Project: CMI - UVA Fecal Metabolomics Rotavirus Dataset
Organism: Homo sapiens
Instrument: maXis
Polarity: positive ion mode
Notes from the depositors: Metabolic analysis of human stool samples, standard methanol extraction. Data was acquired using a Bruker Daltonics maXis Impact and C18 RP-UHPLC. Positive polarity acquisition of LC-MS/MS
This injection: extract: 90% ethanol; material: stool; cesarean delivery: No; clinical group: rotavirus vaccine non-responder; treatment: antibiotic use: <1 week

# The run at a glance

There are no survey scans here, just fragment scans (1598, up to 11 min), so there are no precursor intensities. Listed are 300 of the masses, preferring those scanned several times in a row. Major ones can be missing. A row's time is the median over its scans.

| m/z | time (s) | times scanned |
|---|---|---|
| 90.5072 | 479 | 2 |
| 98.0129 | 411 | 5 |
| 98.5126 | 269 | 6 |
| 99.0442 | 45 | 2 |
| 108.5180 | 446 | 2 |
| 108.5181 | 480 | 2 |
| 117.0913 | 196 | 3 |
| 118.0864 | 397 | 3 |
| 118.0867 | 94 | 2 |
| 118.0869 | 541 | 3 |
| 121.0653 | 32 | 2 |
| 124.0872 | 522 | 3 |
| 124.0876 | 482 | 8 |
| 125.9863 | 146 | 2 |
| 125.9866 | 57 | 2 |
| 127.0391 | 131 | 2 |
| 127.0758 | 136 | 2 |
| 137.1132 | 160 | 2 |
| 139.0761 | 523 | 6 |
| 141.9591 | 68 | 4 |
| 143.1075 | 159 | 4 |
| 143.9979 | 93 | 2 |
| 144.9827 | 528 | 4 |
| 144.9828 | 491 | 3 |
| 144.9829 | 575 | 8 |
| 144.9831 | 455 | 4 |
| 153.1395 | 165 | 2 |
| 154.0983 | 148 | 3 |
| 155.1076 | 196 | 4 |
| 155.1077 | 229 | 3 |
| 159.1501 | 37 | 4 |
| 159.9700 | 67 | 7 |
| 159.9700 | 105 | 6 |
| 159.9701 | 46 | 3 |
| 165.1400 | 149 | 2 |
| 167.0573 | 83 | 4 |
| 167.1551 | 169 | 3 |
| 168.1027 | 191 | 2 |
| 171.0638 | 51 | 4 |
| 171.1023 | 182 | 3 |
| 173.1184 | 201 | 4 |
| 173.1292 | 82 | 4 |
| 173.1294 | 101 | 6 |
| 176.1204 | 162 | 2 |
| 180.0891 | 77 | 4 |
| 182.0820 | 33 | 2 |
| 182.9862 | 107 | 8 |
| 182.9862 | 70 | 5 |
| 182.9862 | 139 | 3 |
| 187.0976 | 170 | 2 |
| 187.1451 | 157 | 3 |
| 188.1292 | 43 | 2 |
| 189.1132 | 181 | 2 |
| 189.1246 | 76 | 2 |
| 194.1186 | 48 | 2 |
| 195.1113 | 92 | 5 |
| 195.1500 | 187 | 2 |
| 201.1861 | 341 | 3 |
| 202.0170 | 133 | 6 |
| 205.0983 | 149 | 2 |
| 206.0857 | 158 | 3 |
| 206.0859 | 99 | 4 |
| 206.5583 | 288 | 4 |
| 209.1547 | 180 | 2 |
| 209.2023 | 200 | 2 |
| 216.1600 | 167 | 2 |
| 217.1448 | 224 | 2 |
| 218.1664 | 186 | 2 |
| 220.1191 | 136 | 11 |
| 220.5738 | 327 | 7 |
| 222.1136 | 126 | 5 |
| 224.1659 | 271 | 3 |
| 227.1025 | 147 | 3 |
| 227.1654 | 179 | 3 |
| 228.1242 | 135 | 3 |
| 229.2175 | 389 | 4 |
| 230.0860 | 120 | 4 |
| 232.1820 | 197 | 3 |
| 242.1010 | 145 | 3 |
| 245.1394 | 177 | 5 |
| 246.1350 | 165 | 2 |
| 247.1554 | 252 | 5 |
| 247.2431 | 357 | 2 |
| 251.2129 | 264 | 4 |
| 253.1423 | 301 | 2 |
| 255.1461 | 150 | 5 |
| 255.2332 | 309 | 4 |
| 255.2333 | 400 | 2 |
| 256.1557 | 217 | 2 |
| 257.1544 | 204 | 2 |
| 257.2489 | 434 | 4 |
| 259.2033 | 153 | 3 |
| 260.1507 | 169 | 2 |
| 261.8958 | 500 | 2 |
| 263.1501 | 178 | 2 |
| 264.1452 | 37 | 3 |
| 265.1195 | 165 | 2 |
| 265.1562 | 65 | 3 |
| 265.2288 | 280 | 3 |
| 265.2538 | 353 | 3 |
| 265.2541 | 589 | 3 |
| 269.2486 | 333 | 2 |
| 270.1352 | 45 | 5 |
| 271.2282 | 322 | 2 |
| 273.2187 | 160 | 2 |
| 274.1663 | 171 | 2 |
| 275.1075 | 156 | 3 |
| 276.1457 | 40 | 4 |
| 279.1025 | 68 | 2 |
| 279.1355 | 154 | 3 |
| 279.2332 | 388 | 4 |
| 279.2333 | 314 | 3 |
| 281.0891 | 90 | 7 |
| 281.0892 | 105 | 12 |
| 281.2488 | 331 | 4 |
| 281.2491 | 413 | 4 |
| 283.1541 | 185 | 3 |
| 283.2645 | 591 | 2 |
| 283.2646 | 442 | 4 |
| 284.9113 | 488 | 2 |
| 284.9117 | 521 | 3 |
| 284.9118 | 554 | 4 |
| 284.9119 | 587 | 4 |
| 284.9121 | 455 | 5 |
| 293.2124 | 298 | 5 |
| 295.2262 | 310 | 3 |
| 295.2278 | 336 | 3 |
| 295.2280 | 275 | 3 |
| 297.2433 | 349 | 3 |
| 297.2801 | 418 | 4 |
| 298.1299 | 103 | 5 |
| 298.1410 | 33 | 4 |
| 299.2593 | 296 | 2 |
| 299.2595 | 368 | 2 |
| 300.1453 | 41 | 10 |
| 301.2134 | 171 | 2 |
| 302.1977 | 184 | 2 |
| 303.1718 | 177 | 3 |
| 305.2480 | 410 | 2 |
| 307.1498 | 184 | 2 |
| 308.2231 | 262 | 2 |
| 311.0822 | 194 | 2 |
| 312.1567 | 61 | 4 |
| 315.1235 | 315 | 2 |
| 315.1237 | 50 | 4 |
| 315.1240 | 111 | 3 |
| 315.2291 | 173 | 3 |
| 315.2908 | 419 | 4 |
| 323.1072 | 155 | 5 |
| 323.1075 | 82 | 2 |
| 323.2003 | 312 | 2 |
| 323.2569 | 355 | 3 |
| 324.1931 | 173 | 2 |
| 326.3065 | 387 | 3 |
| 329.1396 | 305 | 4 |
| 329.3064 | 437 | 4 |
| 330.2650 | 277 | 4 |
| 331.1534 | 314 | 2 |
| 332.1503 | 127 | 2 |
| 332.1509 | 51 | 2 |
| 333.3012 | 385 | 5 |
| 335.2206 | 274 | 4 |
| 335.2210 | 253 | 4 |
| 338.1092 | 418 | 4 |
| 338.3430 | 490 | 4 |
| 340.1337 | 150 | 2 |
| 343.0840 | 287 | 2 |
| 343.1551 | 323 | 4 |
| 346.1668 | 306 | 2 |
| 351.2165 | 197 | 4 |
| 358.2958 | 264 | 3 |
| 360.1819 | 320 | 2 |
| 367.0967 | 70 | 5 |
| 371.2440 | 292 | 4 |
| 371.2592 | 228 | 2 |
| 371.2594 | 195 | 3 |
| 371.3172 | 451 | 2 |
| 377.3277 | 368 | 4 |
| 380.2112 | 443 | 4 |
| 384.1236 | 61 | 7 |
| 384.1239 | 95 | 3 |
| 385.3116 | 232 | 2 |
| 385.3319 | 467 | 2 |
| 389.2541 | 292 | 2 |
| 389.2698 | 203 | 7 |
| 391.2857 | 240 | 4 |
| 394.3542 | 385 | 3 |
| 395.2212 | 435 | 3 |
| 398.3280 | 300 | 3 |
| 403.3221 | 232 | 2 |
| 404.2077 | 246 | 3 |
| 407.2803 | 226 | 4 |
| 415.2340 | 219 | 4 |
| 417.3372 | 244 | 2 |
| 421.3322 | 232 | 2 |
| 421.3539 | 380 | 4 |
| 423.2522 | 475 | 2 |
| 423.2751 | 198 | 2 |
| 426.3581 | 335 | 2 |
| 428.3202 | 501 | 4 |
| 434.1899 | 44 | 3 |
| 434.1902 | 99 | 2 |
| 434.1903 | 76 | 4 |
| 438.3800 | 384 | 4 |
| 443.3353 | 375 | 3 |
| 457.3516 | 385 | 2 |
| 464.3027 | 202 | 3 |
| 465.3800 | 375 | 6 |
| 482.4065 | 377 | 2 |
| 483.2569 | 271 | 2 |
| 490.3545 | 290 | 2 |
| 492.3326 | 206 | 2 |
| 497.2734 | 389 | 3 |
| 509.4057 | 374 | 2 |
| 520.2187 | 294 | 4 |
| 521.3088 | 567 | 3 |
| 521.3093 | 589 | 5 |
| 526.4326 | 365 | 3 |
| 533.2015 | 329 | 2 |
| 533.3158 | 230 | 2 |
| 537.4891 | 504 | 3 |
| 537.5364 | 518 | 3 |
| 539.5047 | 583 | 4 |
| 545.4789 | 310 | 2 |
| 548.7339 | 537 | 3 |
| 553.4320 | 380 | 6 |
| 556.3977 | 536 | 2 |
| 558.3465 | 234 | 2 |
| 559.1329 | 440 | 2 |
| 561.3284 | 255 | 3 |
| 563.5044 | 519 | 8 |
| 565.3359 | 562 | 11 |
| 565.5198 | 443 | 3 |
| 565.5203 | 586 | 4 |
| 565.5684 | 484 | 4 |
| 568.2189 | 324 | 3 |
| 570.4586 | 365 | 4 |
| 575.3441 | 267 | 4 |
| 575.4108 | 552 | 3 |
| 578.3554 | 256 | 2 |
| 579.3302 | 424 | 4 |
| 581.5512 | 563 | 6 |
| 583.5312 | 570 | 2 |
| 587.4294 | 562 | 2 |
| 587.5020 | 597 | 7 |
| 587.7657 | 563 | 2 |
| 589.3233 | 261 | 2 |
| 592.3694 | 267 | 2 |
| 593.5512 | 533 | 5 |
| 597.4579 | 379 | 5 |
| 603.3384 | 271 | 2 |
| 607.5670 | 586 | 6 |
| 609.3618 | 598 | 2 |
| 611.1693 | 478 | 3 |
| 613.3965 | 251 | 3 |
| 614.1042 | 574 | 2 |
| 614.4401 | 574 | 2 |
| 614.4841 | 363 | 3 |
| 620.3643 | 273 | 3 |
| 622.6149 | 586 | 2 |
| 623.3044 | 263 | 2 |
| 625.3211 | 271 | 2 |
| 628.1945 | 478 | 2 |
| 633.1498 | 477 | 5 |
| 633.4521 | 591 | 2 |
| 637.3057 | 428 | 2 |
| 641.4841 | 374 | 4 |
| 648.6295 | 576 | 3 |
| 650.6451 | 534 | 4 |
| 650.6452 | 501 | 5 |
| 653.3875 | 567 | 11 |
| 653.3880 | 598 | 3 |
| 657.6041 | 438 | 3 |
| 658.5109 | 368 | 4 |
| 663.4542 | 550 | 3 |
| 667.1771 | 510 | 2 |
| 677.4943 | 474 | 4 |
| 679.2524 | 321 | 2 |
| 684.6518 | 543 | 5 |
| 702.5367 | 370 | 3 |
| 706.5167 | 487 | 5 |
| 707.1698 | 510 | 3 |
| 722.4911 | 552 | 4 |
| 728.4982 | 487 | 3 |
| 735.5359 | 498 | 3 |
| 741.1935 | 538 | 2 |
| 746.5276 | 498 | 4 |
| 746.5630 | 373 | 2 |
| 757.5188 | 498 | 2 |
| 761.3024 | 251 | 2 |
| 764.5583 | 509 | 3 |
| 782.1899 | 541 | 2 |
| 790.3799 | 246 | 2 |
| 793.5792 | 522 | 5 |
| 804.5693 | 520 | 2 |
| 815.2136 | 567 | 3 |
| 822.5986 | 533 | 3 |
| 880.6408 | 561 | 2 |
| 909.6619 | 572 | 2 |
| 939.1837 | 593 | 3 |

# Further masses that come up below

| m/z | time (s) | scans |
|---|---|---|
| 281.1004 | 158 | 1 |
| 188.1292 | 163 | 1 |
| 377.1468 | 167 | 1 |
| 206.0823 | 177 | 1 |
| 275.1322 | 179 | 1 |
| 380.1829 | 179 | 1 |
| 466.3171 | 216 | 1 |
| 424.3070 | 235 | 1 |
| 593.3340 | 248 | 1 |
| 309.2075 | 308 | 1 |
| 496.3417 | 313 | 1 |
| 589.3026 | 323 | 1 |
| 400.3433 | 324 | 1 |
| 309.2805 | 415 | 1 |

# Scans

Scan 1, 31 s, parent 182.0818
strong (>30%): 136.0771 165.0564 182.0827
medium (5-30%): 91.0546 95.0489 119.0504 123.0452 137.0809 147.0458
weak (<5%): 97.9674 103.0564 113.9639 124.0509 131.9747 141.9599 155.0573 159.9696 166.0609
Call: [M+H]+ of C9H11NO3, probably Tyrosine, NC(Cc1ccc(O)cc1)C(=O)O. (p = 0.88). Class: Carboxylic acids and derivatives. This scan alone may not settle the call.
Peak formulas, by exact mass: m/z 182.0827 C9H12NO3+ precursor | m/z 136.0771 C8H10NO+ tyrosine immonium | m/z 123.0452 C7H7O2+ loss of C2H5NO | m/z 119.0504 C8H7O+ loss of CH5NO2 | m/z 95.0489 C6H7O+ (piece *c1ccc(O)cc1) | m/z 91.0546 C7H7+ benzyl/tropylium
Chance of each structure for C9H11NO3 [M+H]+: Tyrosine, NC(Cc1ccc(O)cc1)C(=O)O (88%) | other (12%)

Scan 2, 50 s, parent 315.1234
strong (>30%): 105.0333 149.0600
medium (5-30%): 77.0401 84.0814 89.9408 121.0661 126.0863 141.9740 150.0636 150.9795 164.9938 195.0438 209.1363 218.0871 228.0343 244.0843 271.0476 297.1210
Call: [M+H]+ of C18H18O5; probably Diethylene glycol dibenzoate, O=C(OCCOCCOC(=O)c1ccccc1)c1ccccc1 or a near isomer. (p = 0.75).
Peak formulas, by exact mass: m/z 195.0438 C13H7O2+ | m/z 149.0600 C9H9O2+ | m/z 121.0661 C8H9O+ | m/z 105.0333 C7H5O+
Chance of each structure for C18H18O5 [M+H]+: Diethylene glycol dibenzoate, O=C(OCCOCCOC(=O)c1ccccc1)c1ccccc1 (43%) | other (57%)

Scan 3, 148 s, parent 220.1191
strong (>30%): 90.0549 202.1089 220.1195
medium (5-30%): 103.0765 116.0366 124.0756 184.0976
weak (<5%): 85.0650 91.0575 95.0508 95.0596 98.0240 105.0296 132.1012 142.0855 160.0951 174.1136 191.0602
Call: Neutral formula C9H17NO5 ([M+H]+); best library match pantothenic acid, SMILES CC(C)(CO)C(O)C(=O)NCCC(=O)O. Class: Organic oxygen compounds / Organooxygen compounds.
Peak formulas, by exact mass: m/z 220.1195 C9H18NO5+ precursor | m/z 202.1089 C9H16NO4+ loss of H2O | m/z 184.0976 C9H14NO3+ loss of 2 H2O | m/z 174.1136 C8H16NO3+ loss of CH2O2 | m/z 124.0756 C7H10NO+ | m/z 103.0765 C5H11O2+ (piece *C(O)C(C)(C)CO) | m/z 98.0240 C4H4NO2+ | m/z 90.0549 C3H8NO2+ | m/z 85.0650 C5H9O+

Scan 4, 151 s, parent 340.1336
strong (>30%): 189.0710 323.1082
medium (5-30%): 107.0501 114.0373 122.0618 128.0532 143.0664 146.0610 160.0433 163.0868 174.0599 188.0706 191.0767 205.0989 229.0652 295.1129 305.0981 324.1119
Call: [M+H]+ of C15H21N3O4S, probably CC1(C)SC(CNC(=O)C(N)c2ccc(O)cc2)NC1C(=O)O. (p = 0.71). Class: Carboxylic acids and derivatives.
Peak formulas, by exact mass: m/z 323.1082 C15H19N2O4S+ loss of NH3 | m/z 305.0981 C15H17N2O3S+ loss of H2O + NH3 | m/z 295.1129 C14H19N2O3S+ loss of CH3NO | m/z 229.0652 C9H13N2O3S+ | m/z 205.0989 C11H13N2O2+ | m/z 188.0706 C11H10NO2+ | m/z 174.0599 C7H12NO2S+ (piece *CC1NC(C(=O)O)C(C)(C)S1) | m/z 163.0868 C9H11N2O+ | m/z 160.0433 C6H10NO2S+ (piece *C1NC(C(=O)O)C(C)(C)S1) | m/z 146.0610 C9H8NO+ | m/z 128.0532 C6H10NS+ | m/z 114.0373 C5H8NS+ | m/z 107.0501 C7H7O+
Chance of each structure for C15H21N3O4S [M+H]+: CC1(C)SC(CNC(=O)C(N)c2ccc(O)cc2)NC1C(=O)O (71%) | other (29%)

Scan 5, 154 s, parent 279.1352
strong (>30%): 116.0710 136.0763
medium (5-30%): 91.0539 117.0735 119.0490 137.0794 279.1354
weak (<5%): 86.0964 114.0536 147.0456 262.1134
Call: [M+H]+, C14H18N2O4, NC(Cc1ccc(O)cc1)C(=O)N1CCCC1C(=O)O, tyrosyl-proline [level 2]. Class: Carboxylic acids and derivatives.
Peak formulas, by exact mass: m/z 279.1354 C14H19N2O4+ precursor | m/z 136.0763 C8H10NO+ tyrosine immonium | m/z 119.0490 C8H7O+ | m/z 116.0710 C5H10NO2+ (piece *N1CCCC1C(=O)O) | m/z 91.0539 C7H7+ benzyl/tropylium | m/z 86.0964 C5H12N+

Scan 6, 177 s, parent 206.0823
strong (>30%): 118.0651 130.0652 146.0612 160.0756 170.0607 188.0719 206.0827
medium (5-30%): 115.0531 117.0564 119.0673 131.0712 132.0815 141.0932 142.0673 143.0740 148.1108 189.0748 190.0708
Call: Tentative: Indolelactic acid (C11H11NO3, [M+H]+), O=C(O)C(O)Cc1c[nH]c2ccccc12, or a close isomer. Compound class: Organoheterocyclic compounds / Indoles and derivatives.
Peak formulas, by exact mass: m/z 206.0827 C11H12NO3+ precursor | m/z 188.0719 C11H10NO2+ loss of H2O | m/z 170.0607 C11H8NO+ loss of 2 H2O | m/z 160.0756 C10H10NO+ loss of CH2O2 | m/z 146.0612 C9H8NO+ loss of C2H4O2 | m/z 143.0740 C10H9N+• | m/z 132.0815 C9H10N+ loss of C2H2O3 | m/z 130.0652 C9H8N+ loss of C2H4O3 | m/z 118.0651 C8H8N+ loss of C3H4O3

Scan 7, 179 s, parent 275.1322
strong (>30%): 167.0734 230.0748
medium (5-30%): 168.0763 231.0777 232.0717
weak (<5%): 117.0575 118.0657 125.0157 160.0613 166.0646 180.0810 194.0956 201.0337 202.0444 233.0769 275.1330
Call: [M+H]+ of C16H19ClN2: chlorpheniramine, CN(C)CCC(c1ccc(Cl)cc1)c1ccccn1. (p = 0.93). Class: Pyridines and derivatives. This scan alone may not settle the call.
Peak formulas, by exact mass: m/z 275.1330 C16H20ClN2+ precursor | m/z 230.0748 C14H13ClN+ loss of C2H7N | m/z 167.0734 C12H9N+•
Chance of each structure for C16H19ClN2 [M+H]+: chlorpheniramine, CN(C)CCC(c1ccc(Cl)cc1)c1ccccn1 (93%) | other (7%)

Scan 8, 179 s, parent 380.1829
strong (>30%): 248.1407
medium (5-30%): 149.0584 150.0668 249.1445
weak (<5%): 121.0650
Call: [M+H]+ of C18H25N3O6, probably CCCCCC(=O)Cc1cnc2ccn(C3OC(CO)C(O)C3O)c(=O)n12. (p = 0.76). Class: Pyrimidine nucleosides.
Peak formulas, by exact mass: m/z 248.1407 C13H18N3O2+ (piece *n1ccc2ncc(CC(=O)CCCCC)n2c1=O) | m/z 150.0668 C7H8N3O+
Chance of each structure for C18H25N3O6 [M+H]+: CCCCCC(=O)Cc1cnc2ccn(C3OC(CO)C(O)C3O)c(=O)n12 (76%) | other (24%)

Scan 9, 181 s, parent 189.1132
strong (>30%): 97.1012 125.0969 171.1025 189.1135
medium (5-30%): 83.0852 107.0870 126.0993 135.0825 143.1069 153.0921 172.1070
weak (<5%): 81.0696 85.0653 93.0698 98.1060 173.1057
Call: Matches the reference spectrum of Azelaic acid. Formula C9H16O4, ion [M+H]+, structure O=C(O)CCCCCCCC(=O)O. Belongs to Fatty Acyls.
Peak formulas, by exact mass: m/z 189.1135 C9H17O4+ precursor | m/z 171.1025 C9H15O3+ loss of H2O | m/z 153.0921 C9H13O2+ loss of 2 H2O | m/z 143.1069 C8H15O2+ loss of CH2O2 | m/z 125.0969 C8H13O+ loss of CH2O2 + H2O | m/z 97.1012 C7H13+ loss of C2H4O4 | m/z 83.0852 C6H11+

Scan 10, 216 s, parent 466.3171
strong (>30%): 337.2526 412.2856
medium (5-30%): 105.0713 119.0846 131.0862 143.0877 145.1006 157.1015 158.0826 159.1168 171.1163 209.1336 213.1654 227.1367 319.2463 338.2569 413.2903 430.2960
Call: C26H43NO6, [M+H]+: glycocholic acid or an isomer (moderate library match). CC(CCC(=O)NCC(=O)O)C1CCC2C3C(O)CC4CC(O)CCC4(C)C3CC(O)C12C. Belongs to Steroids and steroid derivatives.
Peak formulas, by exact mass: m/z 430.2960 C26H40NO4+ loss of 2 H2O | m/z 412.2856 C26H38NO3+ loss of 3 H2O | m/z 337.2526 C24H33O+ | m/z 213.1654 C16H21+ | m/z 209.1336 C16H17+ | m/z 159.1168 C12H15+ | m/z 158.0826 C7H12NO3+ | m/z 157.1015 C12H13+ | m/z 131.0862 C10H11+

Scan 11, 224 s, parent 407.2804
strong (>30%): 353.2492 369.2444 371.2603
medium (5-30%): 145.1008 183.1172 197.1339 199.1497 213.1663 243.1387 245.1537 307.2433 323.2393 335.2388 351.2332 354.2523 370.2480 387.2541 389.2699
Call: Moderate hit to 3-alpha-7-beta-12-keto, CC(CCC(=O)O)C1CCC2C3C(O)CC4CC(O)CCC4(C)C3CC(=O)C12C; C24H38O5 as [M+H]+. The formula is firmer than the structure. Belongs to Lipids and lipid-like molecules > Steroids and steroid derivatives.
Peak formulas, by exact mass: m/z 389.2699 C24H37O4+ loss of H2O | m/z 371.2603 C24H35O3+ loss of 2 H2O | m/z 353.2492 C24H33O2+ loss of 3 H2O | m/z 335.2388 C24H31O+ | m/z 307.2433 C23H31+ | m/z 245.1537 C16H21O2+ | m/z 199.1497 C15H19+ | m/z 197.1339 C15H17+ | m/z 183.1172 C14H15+ | m/z 145.1008 C11H13+

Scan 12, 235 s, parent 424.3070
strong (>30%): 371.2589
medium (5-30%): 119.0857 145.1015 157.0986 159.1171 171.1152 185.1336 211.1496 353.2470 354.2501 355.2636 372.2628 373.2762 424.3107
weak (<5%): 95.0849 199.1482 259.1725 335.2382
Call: [M+NH4]+ of C24H38O5; probably 3-Dehydrocholic acid, CC(CCC(=O)O)C1CCC2C3C(O)CC4CC(=O)CCC4(C)C3CC(O)C12C or a near isomer. (p = 0.84). Class: Steroids and steroid derivatives.
Peak formulas, by exact mass: m/z 424.3107 C24H42NO5+ precursor | m/z 371.2589 C24H35O3+ loss of 2 H2O + NH3 | m/z 353.2470 C24H33O2+ | m/z 335.2382 C24H31O+ | m/z 211.1496 C16H19+ | m/z 199.1482 C15H19+ | m/z 185.1336 C14H17+ | m/z 159.1171 C12H15+ | m/z 145.1015 C11H13+ | m/z 119.0857 C9H11+ | m/z 95.0849 C7H11+
Chance of each structure for C24H38O5 [M+NH4]+: 3-Dehydrocholic acid, CC(CCC(=O)O)C1CCC2C3C(O)CC4CC(=O)CCC4(C)C3CC(O)C12C (37%) | other (63%)

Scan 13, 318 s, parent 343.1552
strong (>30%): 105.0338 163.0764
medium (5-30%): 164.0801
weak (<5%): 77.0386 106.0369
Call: [M+H]+ of C20H22O5; probably Di(propylene glycol) dibenzoate, CC(COCC(C)OC(=O)c1ccccc1)OC(=O)c1ccccc1 or a near isomer. (p = 0.89). Class: Benzene and substituted derivatives.
Peak formulas, by exact mass: m/z 163.0764 C10H11O2+ | m/z 105.0338 C7H5O+
Chance of each structure for C20H22O5 [M+H]+: Di(propylene glycol) dibenzoate, CC(COCC(C)OC(=O)c1ccccc1)OC(=O)c1ccccc1 (48%) | 2-(2-benzoyloxypropoxy)propyl benzoate, CC(COC(=O)c1ccccc1)OCC(C)OC(=O)c1ccccc1 (9%) | 3-(3-benzoyloxypropoxy)propyl benzoate, O=C(OCCCOCCCOC(=O)c1ccccc1)c1ccccc1 (8%) | 2-(1-benzoyloxypropan-2-yloxy)propyl benzoate, CC(COC(=O)c1ccccc1)OC(C)COC(=O)c1ccccc1 (8%) | other (27%)

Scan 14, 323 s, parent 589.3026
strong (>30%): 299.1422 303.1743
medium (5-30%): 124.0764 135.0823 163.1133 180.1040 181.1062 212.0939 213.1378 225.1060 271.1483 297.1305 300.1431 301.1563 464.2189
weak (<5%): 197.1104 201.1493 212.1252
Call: Tentatively C=CC1=C(C)C(Cc2[nH]c(Cc3[nH]c(C=C4NC(=O)C(C)=C4CC)c(C)c3CCC(=O)O)c(CCC(=O)O)c2C)NC1=O or a related isomer (C33H40N4O6, [M+H]+). (p = 0.50). Class: Tetrapyrroles and derivatives.
Peak formulas, by exact mass: m/z 464.2189 C26H30N3O5+ | m/z 303.1743 C22H23O+ | m/z 301.1563 C17H21N2O3+ | m/z 299.1422 C20H17N3+• | m/z 271.1483 C21H19+ | m/z 212.1252 C6H18N3O5+ | m/z 201.1493 C11H21O3+ | m/z 124.0764 C7H10NO+

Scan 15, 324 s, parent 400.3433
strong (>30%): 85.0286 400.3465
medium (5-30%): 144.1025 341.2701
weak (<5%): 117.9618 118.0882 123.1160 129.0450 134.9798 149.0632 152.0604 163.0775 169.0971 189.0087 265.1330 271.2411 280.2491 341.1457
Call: Level 3: CAR 16:0 | C23H45NO4 | [M+H]+.
Peak formulas, by exact mass: m/z 400.3465 C23H46NO4+ precursor | m/z 341.2701 C20H37O4+ loss of C3H9N | m/z 144.1025 C7H14NO2+ | m/z 85.0286 C4H5O2+

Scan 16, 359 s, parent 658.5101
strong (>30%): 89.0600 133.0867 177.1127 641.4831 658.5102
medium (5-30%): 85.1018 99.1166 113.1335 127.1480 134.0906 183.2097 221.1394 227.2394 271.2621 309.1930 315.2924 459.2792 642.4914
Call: Tentatively C13-Alcohol-10-ethoxylate, CCCCCCCCCCCCCOCCOCCOCCOCCOCCOCCOCCOCCOCCOCCO or a related isomer (C33H68O11, [M+NH4]+). (p = 0.52). Class: Organooxygen compounds.
Peak formulas, by exact mass: m/z 658.5102 C33H72NO11+ precursor | m/z 641.4831 C33H69O11+ loss of NH3 | m/z 459.2792 C20H43O11+ | m/z 315.2924 C22H37N+• | m/z 309.1930 C14H29O7+ | m/z 221.1394 C10H21O5+ | m/z 177.1127 C8H17O4+ | m/z 133.0867 C6H13O3+ | m/z 127.1480 C9H19+ | m/z 113.1335 C8H17+ | m/z 99.1166 C7H15+ | m/z 89.0600 C4H9O2+ | m/z 85.1018 C6H13+
Chance of each structure for C33H68O11 [M+NH4]+: C13-Alcohol-10-ethoxylate, CCCCCCCCCCCCCOCCOCCOCCOCCOCCOCCOCCOCCOCCOCCO (40%) | CC(C)CCCCCCCCCCOCCOCCOCCOCCOCCOCCOCCOCCOCCOCCO (7%) | other (53%)

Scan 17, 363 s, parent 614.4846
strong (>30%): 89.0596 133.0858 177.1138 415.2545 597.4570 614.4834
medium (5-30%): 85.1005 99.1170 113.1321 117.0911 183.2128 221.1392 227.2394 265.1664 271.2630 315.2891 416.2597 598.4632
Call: Tentatively CCCCCCCCCCCCCOCCOCCOCCOCCOCCOCCOCCOCCOCCO or a related isomer (C31H64O10, [M+NH4]+). (p = 0.51). Class: Organooxygen compounds.
Peak formulas, by exact mass: m/z 614.4834 C31H68NO10+ precursor | m/z 597.4570 C31H65O10+ loss of NH3 | m/z 415.2545 C18H39O10+ | m/z 315.2891 C19H39O3+ | m/z 271.2630 C17H35O2+ | m/z 265.1664 C12H25O6+ | m/z 221.1392 C10H21O5+ | m/z 133.0858 C6H13O3+ | m/z 117.0911 C6H13O2+ | m/z 113.1321 C8H17+ | m/z 99.1170 C7H15+ | m/z 89.0596 C4H9O2+ | m/z 85.1005 C6H13+
Chance of each structure for C31H64O10 [M+NH4]+: CCCCCCCCCCCCCOCCOCCOCCOCCOCCOCCOCCOCCOCCO (37%) | CC(C)CCCCCCCCCCOCCOCCOCCOCCOCCOCCOCCOCCOCCO (6%) | CCCCCCCCCCC(C)COCCOCCOCCOCCOCCOCCOCCOCCOCCO (4%) | other (53%)

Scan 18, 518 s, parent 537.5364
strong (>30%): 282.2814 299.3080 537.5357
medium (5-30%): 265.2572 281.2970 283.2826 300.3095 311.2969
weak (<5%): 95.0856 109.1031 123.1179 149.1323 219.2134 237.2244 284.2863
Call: Tentatively N-[2-(hexadecanoylamino)ethyl]hexadecanamide, CCCCCCCCCCCCCCCC(=O)NCCNC(=O)CCCCCCCCCCCCCCC or a related isomer (C34H68N2O2, [M+H]+). (p = 0.66). Class: Fatty Acyls.
Peak formulas, by exact mass: m/z 537.5357 C34H69N2O2+ precursor | m/z 311.2969 C20H39O2+ | m/z 299.3080 C18H39N2O+ | m/z 282.2814 C18H36NO+ | m/z 281.2970 C18H37N2+

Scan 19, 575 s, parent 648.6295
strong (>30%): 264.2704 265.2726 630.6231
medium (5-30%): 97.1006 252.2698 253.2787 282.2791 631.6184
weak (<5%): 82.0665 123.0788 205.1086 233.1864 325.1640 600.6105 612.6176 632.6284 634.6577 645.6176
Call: Cer 18:1;O2/24:1, C42H81NO3, [M+H]+; ceramide by its class-specific fragments.
Peak formulas, by exact mass: m/z 630.6231 C42H80NO2+ loss of H2O | m/z 282.2791 C18H36NO+ | m/z 264.2704 C18H34N+ | m/z 252.2698 C17H34N+ | m/z 97.1006 C7H13+

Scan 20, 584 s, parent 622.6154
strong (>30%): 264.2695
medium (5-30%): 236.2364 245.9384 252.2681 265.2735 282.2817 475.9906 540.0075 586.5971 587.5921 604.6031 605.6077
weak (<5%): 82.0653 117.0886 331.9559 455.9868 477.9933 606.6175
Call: Level 3: Cer 18:1;O2/22:0 | C40H79NO3 | [M+H]+.
Peak formulas, by exact mass: m/z 604.6031 C40H78NO2+ loss of H2O | m/z 586.5971 C40H76NO+ loss of 2 H2O | m/z 264.2695 C18H34N+ | m/z 252.2681 C17H34N+ | m/z 82.0653 C5H8N+

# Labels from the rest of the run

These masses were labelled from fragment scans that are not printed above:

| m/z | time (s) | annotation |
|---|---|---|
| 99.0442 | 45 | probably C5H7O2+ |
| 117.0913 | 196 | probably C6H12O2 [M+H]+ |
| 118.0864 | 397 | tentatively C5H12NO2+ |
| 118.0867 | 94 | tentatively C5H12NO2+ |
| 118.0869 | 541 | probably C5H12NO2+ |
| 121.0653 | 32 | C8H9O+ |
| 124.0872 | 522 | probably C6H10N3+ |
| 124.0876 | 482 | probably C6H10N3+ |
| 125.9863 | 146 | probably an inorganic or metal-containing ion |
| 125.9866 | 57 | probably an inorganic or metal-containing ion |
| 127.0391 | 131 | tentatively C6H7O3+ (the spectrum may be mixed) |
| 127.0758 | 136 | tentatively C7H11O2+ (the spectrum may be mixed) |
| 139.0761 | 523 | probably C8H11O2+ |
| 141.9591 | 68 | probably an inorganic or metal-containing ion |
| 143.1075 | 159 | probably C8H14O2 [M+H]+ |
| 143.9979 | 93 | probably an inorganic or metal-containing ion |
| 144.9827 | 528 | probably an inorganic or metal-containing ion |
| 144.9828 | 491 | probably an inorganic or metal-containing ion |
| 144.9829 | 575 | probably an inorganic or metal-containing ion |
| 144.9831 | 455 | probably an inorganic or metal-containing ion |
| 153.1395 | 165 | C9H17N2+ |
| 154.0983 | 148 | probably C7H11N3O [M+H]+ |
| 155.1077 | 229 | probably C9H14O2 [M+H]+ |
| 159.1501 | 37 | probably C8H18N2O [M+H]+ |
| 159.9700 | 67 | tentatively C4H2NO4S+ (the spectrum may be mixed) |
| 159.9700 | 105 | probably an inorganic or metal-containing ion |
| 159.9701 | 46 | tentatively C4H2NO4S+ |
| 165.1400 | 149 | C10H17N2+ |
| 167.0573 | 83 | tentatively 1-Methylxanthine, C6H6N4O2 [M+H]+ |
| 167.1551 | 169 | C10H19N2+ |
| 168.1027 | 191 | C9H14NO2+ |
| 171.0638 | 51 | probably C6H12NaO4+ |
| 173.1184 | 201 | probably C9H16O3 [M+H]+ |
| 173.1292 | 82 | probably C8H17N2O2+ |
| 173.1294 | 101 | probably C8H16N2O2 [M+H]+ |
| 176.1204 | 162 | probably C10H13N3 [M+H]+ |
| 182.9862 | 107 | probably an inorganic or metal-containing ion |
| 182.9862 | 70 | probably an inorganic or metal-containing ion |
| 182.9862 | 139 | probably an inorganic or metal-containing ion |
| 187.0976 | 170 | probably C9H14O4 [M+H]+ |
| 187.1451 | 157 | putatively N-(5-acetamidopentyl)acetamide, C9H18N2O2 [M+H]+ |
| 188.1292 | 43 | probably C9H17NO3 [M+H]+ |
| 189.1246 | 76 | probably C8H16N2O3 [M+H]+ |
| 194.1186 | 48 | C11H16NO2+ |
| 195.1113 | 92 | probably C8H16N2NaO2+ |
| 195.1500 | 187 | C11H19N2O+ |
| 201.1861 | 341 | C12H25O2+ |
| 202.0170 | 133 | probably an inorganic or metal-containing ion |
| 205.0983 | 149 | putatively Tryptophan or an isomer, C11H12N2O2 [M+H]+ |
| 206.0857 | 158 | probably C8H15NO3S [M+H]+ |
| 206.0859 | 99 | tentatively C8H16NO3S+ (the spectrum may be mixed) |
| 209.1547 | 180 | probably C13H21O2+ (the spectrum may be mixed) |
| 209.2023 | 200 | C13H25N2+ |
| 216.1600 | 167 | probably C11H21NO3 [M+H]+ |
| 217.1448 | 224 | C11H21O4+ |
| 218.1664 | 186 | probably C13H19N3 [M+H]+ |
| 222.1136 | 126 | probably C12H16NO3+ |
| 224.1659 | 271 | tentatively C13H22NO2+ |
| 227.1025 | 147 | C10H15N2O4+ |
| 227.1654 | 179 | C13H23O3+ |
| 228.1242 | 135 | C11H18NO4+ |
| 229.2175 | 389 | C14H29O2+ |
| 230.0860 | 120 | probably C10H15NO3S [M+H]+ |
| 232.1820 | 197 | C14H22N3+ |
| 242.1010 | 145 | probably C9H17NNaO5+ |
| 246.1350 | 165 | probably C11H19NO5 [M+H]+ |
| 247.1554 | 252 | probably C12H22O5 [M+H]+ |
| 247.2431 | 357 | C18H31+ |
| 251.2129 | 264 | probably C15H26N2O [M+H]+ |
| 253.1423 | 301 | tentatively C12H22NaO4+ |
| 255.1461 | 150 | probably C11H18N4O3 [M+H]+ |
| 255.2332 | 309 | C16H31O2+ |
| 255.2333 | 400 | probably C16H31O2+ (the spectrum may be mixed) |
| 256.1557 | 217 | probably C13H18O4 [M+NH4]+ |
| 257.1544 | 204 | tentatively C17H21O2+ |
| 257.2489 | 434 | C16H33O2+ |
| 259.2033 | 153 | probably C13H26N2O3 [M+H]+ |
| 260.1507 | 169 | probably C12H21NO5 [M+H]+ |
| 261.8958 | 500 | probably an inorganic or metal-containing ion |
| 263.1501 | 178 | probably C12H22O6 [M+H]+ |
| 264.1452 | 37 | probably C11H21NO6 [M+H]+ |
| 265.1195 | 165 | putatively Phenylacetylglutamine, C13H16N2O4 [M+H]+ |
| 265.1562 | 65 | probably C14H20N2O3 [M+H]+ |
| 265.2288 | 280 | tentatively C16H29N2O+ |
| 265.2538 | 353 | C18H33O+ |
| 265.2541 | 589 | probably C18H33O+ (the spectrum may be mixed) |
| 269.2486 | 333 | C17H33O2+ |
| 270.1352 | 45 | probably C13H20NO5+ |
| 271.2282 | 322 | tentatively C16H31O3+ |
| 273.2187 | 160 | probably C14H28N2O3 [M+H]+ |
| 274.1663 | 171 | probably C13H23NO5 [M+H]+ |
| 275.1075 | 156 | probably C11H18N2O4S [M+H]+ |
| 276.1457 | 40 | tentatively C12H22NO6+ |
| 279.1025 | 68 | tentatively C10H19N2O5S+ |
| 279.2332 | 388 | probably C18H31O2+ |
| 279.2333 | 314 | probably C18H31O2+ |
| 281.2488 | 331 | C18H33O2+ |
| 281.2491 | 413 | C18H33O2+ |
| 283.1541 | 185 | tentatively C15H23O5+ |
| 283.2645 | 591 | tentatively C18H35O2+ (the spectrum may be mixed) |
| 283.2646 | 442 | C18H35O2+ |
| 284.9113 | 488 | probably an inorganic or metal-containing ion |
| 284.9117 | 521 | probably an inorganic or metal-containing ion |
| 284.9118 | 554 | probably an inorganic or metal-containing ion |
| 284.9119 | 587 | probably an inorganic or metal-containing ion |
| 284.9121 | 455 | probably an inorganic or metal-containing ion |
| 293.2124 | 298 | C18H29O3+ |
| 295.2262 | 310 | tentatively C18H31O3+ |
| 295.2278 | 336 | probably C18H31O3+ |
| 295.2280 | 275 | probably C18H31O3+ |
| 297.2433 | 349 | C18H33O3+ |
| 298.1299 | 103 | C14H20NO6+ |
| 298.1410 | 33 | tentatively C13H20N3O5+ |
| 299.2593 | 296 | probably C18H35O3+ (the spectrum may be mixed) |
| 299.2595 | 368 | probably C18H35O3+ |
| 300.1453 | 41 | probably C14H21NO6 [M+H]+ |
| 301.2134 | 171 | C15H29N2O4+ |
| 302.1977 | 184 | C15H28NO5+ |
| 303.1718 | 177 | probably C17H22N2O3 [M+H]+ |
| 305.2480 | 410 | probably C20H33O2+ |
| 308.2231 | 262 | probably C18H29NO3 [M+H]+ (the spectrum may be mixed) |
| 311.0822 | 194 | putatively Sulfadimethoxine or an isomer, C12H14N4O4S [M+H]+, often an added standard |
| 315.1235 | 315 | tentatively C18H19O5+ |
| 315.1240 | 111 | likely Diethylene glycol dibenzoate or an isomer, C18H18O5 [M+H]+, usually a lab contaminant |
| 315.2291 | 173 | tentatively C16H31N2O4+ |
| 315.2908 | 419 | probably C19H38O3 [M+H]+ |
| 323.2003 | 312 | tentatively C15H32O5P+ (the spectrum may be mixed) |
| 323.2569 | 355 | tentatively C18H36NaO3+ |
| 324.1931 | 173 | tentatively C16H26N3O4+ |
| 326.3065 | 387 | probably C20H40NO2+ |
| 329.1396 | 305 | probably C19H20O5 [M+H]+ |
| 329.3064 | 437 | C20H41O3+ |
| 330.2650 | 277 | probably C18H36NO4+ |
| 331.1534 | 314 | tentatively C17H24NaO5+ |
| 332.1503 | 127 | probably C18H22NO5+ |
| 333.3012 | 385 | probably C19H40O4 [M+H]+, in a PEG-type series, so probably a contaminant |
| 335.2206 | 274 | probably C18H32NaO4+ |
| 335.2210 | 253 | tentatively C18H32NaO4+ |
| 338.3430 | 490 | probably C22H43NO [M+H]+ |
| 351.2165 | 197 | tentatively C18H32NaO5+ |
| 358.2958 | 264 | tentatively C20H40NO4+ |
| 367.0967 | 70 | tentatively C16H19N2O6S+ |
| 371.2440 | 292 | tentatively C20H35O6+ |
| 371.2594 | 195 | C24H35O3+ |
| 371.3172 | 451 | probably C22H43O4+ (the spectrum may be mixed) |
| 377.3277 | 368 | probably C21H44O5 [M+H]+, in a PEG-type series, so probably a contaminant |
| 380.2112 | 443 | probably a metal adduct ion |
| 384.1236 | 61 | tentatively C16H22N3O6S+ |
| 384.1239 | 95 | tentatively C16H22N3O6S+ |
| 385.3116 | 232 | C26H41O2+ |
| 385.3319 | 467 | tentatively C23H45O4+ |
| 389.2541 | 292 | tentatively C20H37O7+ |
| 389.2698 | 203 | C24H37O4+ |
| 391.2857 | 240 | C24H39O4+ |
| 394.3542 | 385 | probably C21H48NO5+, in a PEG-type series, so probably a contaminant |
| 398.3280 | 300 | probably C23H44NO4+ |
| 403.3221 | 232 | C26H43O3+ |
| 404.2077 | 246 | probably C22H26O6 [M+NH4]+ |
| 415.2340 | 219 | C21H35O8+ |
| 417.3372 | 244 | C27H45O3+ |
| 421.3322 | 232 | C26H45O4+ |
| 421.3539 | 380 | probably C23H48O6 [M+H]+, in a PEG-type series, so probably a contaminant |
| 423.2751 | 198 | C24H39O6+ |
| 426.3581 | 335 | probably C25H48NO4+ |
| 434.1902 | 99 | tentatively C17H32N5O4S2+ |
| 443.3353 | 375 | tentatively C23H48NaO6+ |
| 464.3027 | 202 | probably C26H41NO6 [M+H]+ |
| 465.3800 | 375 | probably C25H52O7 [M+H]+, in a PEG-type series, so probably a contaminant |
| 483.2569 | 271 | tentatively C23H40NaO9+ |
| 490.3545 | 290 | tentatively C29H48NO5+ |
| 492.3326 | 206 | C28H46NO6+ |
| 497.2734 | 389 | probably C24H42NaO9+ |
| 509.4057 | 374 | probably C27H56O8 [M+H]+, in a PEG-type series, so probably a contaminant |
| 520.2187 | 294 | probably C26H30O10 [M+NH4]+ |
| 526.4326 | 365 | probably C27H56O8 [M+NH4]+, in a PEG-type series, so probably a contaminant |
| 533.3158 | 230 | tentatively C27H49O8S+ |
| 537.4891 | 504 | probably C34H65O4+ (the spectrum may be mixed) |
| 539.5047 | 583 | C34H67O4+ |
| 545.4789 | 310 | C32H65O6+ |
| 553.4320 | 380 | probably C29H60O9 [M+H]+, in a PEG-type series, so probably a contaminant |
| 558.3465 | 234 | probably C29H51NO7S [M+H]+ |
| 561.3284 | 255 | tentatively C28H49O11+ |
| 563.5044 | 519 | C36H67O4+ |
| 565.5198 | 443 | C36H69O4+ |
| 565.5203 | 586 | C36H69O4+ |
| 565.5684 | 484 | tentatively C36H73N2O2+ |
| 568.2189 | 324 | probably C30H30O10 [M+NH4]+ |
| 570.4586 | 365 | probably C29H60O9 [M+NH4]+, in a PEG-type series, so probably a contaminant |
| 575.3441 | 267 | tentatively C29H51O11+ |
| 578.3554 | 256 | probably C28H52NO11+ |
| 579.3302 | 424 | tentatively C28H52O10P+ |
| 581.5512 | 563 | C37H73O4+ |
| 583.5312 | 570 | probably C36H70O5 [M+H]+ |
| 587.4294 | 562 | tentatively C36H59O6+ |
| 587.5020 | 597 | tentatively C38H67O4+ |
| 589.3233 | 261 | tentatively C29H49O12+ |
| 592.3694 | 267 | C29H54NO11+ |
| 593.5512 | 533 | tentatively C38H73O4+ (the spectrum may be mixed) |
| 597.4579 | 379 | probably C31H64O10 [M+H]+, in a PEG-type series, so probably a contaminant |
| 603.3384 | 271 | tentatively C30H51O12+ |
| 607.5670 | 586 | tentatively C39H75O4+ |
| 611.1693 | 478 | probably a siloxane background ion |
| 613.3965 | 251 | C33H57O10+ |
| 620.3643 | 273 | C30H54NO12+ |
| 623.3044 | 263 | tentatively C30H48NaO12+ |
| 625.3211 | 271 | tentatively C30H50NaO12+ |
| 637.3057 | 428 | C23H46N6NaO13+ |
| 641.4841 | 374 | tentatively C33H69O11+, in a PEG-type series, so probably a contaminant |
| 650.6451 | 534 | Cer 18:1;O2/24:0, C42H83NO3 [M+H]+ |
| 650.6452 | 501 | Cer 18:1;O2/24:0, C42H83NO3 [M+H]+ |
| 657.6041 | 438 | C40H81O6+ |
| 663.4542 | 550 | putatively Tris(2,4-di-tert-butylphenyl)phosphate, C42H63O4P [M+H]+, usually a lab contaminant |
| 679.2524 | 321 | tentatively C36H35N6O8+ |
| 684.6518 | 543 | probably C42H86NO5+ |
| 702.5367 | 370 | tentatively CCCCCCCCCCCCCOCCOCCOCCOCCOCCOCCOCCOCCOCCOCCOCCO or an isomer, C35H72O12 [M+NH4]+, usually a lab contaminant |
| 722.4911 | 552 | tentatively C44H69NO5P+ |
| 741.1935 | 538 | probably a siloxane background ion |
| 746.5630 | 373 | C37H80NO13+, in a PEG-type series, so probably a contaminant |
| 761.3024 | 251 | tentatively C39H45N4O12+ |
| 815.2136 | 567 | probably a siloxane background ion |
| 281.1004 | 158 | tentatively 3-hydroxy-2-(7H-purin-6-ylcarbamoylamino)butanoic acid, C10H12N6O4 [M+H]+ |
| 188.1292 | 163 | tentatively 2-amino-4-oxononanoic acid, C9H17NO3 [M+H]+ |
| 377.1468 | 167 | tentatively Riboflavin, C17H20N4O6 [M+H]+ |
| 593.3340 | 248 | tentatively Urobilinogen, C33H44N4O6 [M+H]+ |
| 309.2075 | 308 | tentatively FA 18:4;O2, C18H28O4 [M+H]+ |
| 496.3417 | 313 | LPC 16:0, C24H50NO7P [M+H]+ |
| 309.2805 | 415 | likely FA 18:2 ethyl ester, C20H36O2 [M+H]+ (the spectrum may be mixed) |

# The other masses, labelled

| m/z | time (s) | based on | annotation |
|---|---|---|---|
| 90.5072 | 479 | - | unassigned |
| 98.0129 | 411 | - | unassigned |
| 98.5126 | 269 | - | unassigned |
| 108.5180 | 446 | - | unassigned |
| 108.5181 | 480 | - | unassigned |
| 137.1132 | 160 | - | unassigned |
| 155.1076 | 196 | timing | probably [M+H-H2O]+ of the molecule that gives 173.1184 (C9H16O3) |
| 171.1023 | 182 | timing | probably [M+H-H2O]+ of the molecule that gives 189.1132 (putatively Azelaic acid) |
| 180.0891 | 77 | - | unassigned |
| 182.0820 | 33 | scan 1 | likely Tyrosine, C9H11NO3 [M+H]+ |
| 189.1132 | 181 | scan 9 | putatively Azelaic acid, C9H16O4 [M+H]+ |
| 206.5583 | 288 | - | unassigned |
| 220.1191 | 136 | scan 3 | putatively pantothenic acid, C9H17NO5 [M+H]+ |
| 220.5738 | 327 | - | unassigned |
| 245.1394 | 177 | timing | probably [M+H-H2O]+ of the molecule that gives 263.1501 (C12H22O6) |
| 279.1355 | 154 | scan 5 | putatively tyrosyl-proline, C14H18N2O4 [M+H]+ |
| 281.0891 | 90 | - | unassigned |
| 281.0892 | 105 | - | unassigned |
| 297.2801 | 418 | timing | probably [M+H-H2O]+ of the molecule that gives 315.2908 (C19H38O3) |
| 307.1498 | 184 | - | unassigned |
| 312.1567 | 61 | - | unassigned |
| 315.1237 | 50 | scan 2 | likely Diethylene glycol dibenzoate or an isomer, C18H18O5 [M+H]+, usually a lab contaminant |
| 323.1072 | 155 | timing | probably [M+H-NH3]+ of the molecule that gives 340.1337 (likely CC1(C)SC(CNC(=O)C(N)c2ccc(O)cc2)NC1C(=O)O) |
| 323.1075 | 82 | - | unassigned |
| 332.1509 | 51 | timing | probably [M+NH4]+ of the molecule that gives 315.1237 (likely Diethylene glycol dibenzoate or an isomer), usually a lab contaminant |
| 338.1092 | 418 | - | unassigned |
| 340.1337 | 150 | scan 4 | likely CC1(C)SC(CNC(=O)C(N)c2ccc(O)cc2)NC1C(=O)O, C15H21N3O4S [M+H]+ |
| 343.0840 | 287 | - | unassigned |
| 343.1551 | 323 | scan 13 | likely Di(propylene glycol) dibenzoate or an isomer, C20H22O5 [M+H]+, usually a lab contaminant |
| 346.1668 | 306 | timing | probably [M+NH4]+ of the molecule that gives 329.1396 (C19H20O5) |
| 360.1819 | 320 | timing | probably [M+NH4]+ of the molecule that gives 343.1551 (likely Di(propylene glycol) dibenzoate or an isomer), usually a lab contaminant |
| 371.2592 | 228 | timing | probably [M+H-2H2O]+ of the molecule that gives 407.2803 (tentatively 3-alpha-7-beta-12-keto or an isomer) |
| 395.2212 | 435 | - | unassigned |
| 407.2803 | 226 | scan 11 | tentatively 3-alpha-7-beta-12-keto or an isomer, C24H38O5 [M+H]+ |
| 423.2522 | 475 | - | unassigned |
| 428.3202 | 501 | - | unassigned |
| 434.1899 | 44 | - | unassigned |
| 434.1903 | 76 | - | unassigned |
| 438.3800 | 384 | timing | probably [M+NH4]+ of the molecule that gives 421.3539 (C23H48O6), in a PEG-type series, so probably a contaminant |
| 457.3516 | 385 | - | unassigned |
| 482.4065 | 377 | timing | probably [M+NH4]+ of the molecule that gives 465.3800 (C25H52O7), in a PEG-type series, so probably a contaminant |
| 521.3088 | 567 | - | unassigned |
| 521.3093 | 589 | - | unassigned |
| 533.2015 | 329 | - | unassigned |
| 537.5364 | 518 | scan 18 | tentatively N-[2-(hexadecanoylamino)ethyl]hexadecanamide or an isomer, C34H68N2O2 [M+H]+, usually a lab contaminant |
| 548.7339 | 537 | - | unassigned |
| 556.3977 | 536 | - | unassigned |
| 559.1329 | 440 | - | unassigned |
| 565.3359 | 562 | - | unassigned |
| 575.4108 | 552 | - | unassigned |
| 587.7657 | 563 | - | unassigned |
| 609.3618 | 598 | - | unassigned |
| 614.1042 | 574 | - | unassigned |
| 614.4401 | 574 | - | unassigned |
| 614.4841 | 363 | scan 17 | tentatively CCCCCCCCCCCCCOCCOCCOCCOCCOCCOCCOCCOCCOCCO or an isomer, C31H64O10 [M+NH4]+, usually a lab contaminant |
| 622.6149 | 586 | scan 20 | Cer 18:1;O2/22:0, C40H79NO3 [M+H]+ |
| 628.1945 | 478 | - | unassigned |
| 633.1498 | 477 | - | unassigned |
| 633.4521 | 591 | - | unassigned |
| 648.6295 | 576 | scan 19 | Cer 18:1;O2/24:1, C42H81NO3 [M+H]+ |
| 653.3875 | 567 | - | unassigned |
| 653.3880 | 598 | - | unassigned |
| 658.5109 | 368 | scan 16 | tentatively C13-Alcohol-10-ethoxylate or an isomer, C33H68O11 [M+NH4]+, usually a lab contaminant |
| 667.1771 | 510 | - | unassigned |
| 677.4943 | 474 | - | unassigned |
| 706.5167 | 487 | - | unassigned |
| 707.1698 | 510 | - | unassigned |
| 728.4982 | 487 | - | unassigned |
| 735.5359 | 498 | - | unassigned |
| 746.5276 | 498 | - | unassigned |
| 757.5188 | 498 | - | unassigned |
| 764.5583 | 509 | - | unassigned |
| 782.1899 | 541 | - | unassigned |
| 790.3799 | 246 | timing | probably [2M+NH4]+ of the molecule that gives 404.2077 (C22H26O6) |
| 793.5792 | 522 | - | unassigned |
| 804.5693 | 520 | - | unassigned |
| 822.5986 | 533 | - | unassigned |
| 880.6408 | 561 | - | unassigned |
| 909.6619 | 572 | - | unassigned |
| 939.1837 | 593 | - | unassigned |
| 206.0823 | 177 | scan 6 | tentatively Indolelactic acid or an isomer, C11H11NO3 [M+H]+ |
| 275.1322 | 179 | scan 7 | likely chlorpheniramine, C16H19ClN2 [M+H]+ |
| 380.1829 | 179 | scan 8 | likely CCCCCC(=O)Cc1cnc2ccn(C3OC(CO)C(O)C3O)c(=O)n12, C18H25N3O6 [M+H]+ |
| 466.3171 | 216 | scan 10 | tentatively glycocholic acid or an isomer, C26H43NO6 [M+H]+ |
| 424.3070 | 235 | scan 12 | likely 3-Dehydrocholic acid or an isomer, C24H38O5 [M+NH4]+ |
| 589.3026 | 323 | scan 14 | tentatively C=CC1=C(C)C(Cc2[nH]c(Cc3[nH]c(C=C4NC(=O)C(C)=C4CC)c(C)c3CCC(=O)O)c(CCC(=O)O)c2C)NC1=O or an isomer, C33H40N4O6 [M+H]+ |
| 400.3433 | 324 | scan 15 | CAR 16:0, C23H45NO4 [M+H]+ |

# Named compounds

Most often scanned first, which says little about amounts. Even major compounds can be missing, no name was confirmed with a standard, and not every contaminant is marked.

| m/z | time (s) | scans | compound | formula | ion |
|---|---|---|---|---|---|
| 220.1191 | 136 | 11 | putatively pantothenic acid | C9H17NO5 | [M+H]+ |
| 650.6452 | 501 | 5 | Cer 18:1;O2/24:0 | C42H83NO3 | [M+H]+ |
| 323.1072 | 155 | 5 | likely CC1(C)SC(CNC(=O)C(N)c2ccc(O)cc2)NC1C(=O)O | C15H21N3O4S | probably [M+H-NH3]+ |
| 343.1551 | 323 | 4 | likely Di(propylene glycol) dibenzoate or an isomer, usually a lab contaminant | C20H22O5 | [M+H]+ |
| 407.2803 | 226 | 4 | tentatively 3-alpha-7-beta-12-keto or an isomer | C24H38O5 | [M+H]+ |
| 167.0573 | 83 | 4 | tentatively 1-Methylxanthine | C6H6N4O2 | [M+H]+ |
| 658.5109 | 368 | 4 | tentatively C13-Alcohol-10-ethoxylate or an isomer, usually a lab contaminant | C33H68O11 | [M+NH4]+ |
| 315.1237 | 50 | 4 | likely Diethylene glycol dibenzoate or an isomer, usually a lab contaminant | C18H18O5 | [M+H]+ |
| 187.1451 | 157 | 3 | putatively N-(5-acetamidopentyl)acetamide | C9H18N2O2 | [M+H]+ |
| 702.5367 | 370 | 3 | tentatively CCCCCCCCCCCCCOCCOCCOCCOCCOCCOCCOCCOCCOCCOCCOCCO or an isomer, usually a lab contaminant | C35H72O12 | [M+NH4]+ |
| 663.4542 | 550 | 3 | putatively Tris(2,4-di-tert-butylphenyl)phosphate, usually a lab contaminant | C42H63O4P | [M+H]+ |
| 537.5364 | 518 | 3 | tentatively N-[2-(hexadecanoylamino)ethyl]hexadecanamide or an isomer, usually a lab contaminant | C34H68N2O2 | [M+H]+ |
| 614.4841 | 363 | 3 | tentatively CCCCCCCCCCCCCOCCOCCOCCOCCOCCOCCOCCOCCOCCO or an isomer, usually a lab contaminant | C31H64O10 | [M+NH4]+ |
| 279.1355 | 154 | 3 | putatively tyrosyl-proline | C14H18N2O4 | [M+H]+ |
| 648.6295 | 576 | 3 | Cer 18:1;O2/24:1 | C42H81NO3 | [M+H]+ |
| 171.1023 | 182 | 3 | putatively Azelaic acid | C9H16O4 | probably [M+H-H2O]+ |
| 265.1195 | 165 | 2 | putatively Phenylacetylglutamine | C13H16N2O4 | [M+H]+ |
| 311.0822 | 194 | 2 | putatively Sulfadimethoxine or an isomer, often an added standard | C12H14N4O4S | [M+H]+ |
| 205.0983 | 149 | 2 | putatively Tryptophan or an isomer | C11H12N2O2 | [M+H]+ |
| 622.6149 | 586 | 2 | Cer 18:1;O2/22:0 | C40H79NO3 | [M+H]+ |
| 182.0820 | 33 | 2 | likely Tyrosine | C9H11NO3 | [M+H]+ |
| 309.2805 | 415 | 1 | likely FA 18:2 ethyl ester (the spectrum may be mixed) | C20H36O2 | [M+H]+ |
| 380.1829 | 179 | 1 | likely CCCCCC(=O)Cc1cnc2ccn(C3OC(CO)C(O)C3O)c(=O)n12 | C18H25N3O6 | [M+H]+ |
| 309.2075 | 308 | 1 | tentatively FA 18:4;O2 | C18H28O4 | [M+H]+ |
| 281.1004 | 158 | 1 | tentatively 3-hydroxy-2-(7H-purin-6-ylcarbamoylamino)butanoic acid | C10H12N6O4 | [M+H]+ |
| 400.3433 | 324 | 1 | CAR 16:0 | C23H45NO4 | [M+H]+ |
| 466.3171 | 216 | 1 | tentatively glycocholic acid or an isomer | C26H43NO6 | [M+H]+ |
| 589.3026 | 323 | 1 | tentatively C=CC1=C(C)C(Cc2[nH]c(Cc3[nH]c(C=C4NC(=O)C(C)=C4CC)c(C)c3CCC(=O)O)c(CCC(=O)O)c2C)NC1=O or an isomer | C33H40N4O6 | [M+H]+ |
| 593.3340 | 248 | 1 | tentatively Urobilinogen | C33H44N4O6 | [M+H]+ |
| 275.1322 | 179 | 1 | likely chlorpheniramine | C16H19ClN2 | [M+H]+ |
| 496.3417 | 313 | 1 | LPC 16:0 | C24H50NO7P | [M+H]+ |
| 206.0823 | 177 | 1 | tentatively Indolelactic acid or an isomer | C11H11NO3 | [M+H]+ |
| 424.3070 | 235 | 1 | likely 3-Dehydrocholic acid or an isomer | C24H38O5 | [M+NH4]+ |
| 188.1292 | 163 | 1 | tentatively 2-amino-4-oxononanoic acid | C9H17NO3 | [M+H]+ |
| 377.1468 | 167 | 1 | tentatively Riboflavin | C17H20N4O6 | [M+H]+ |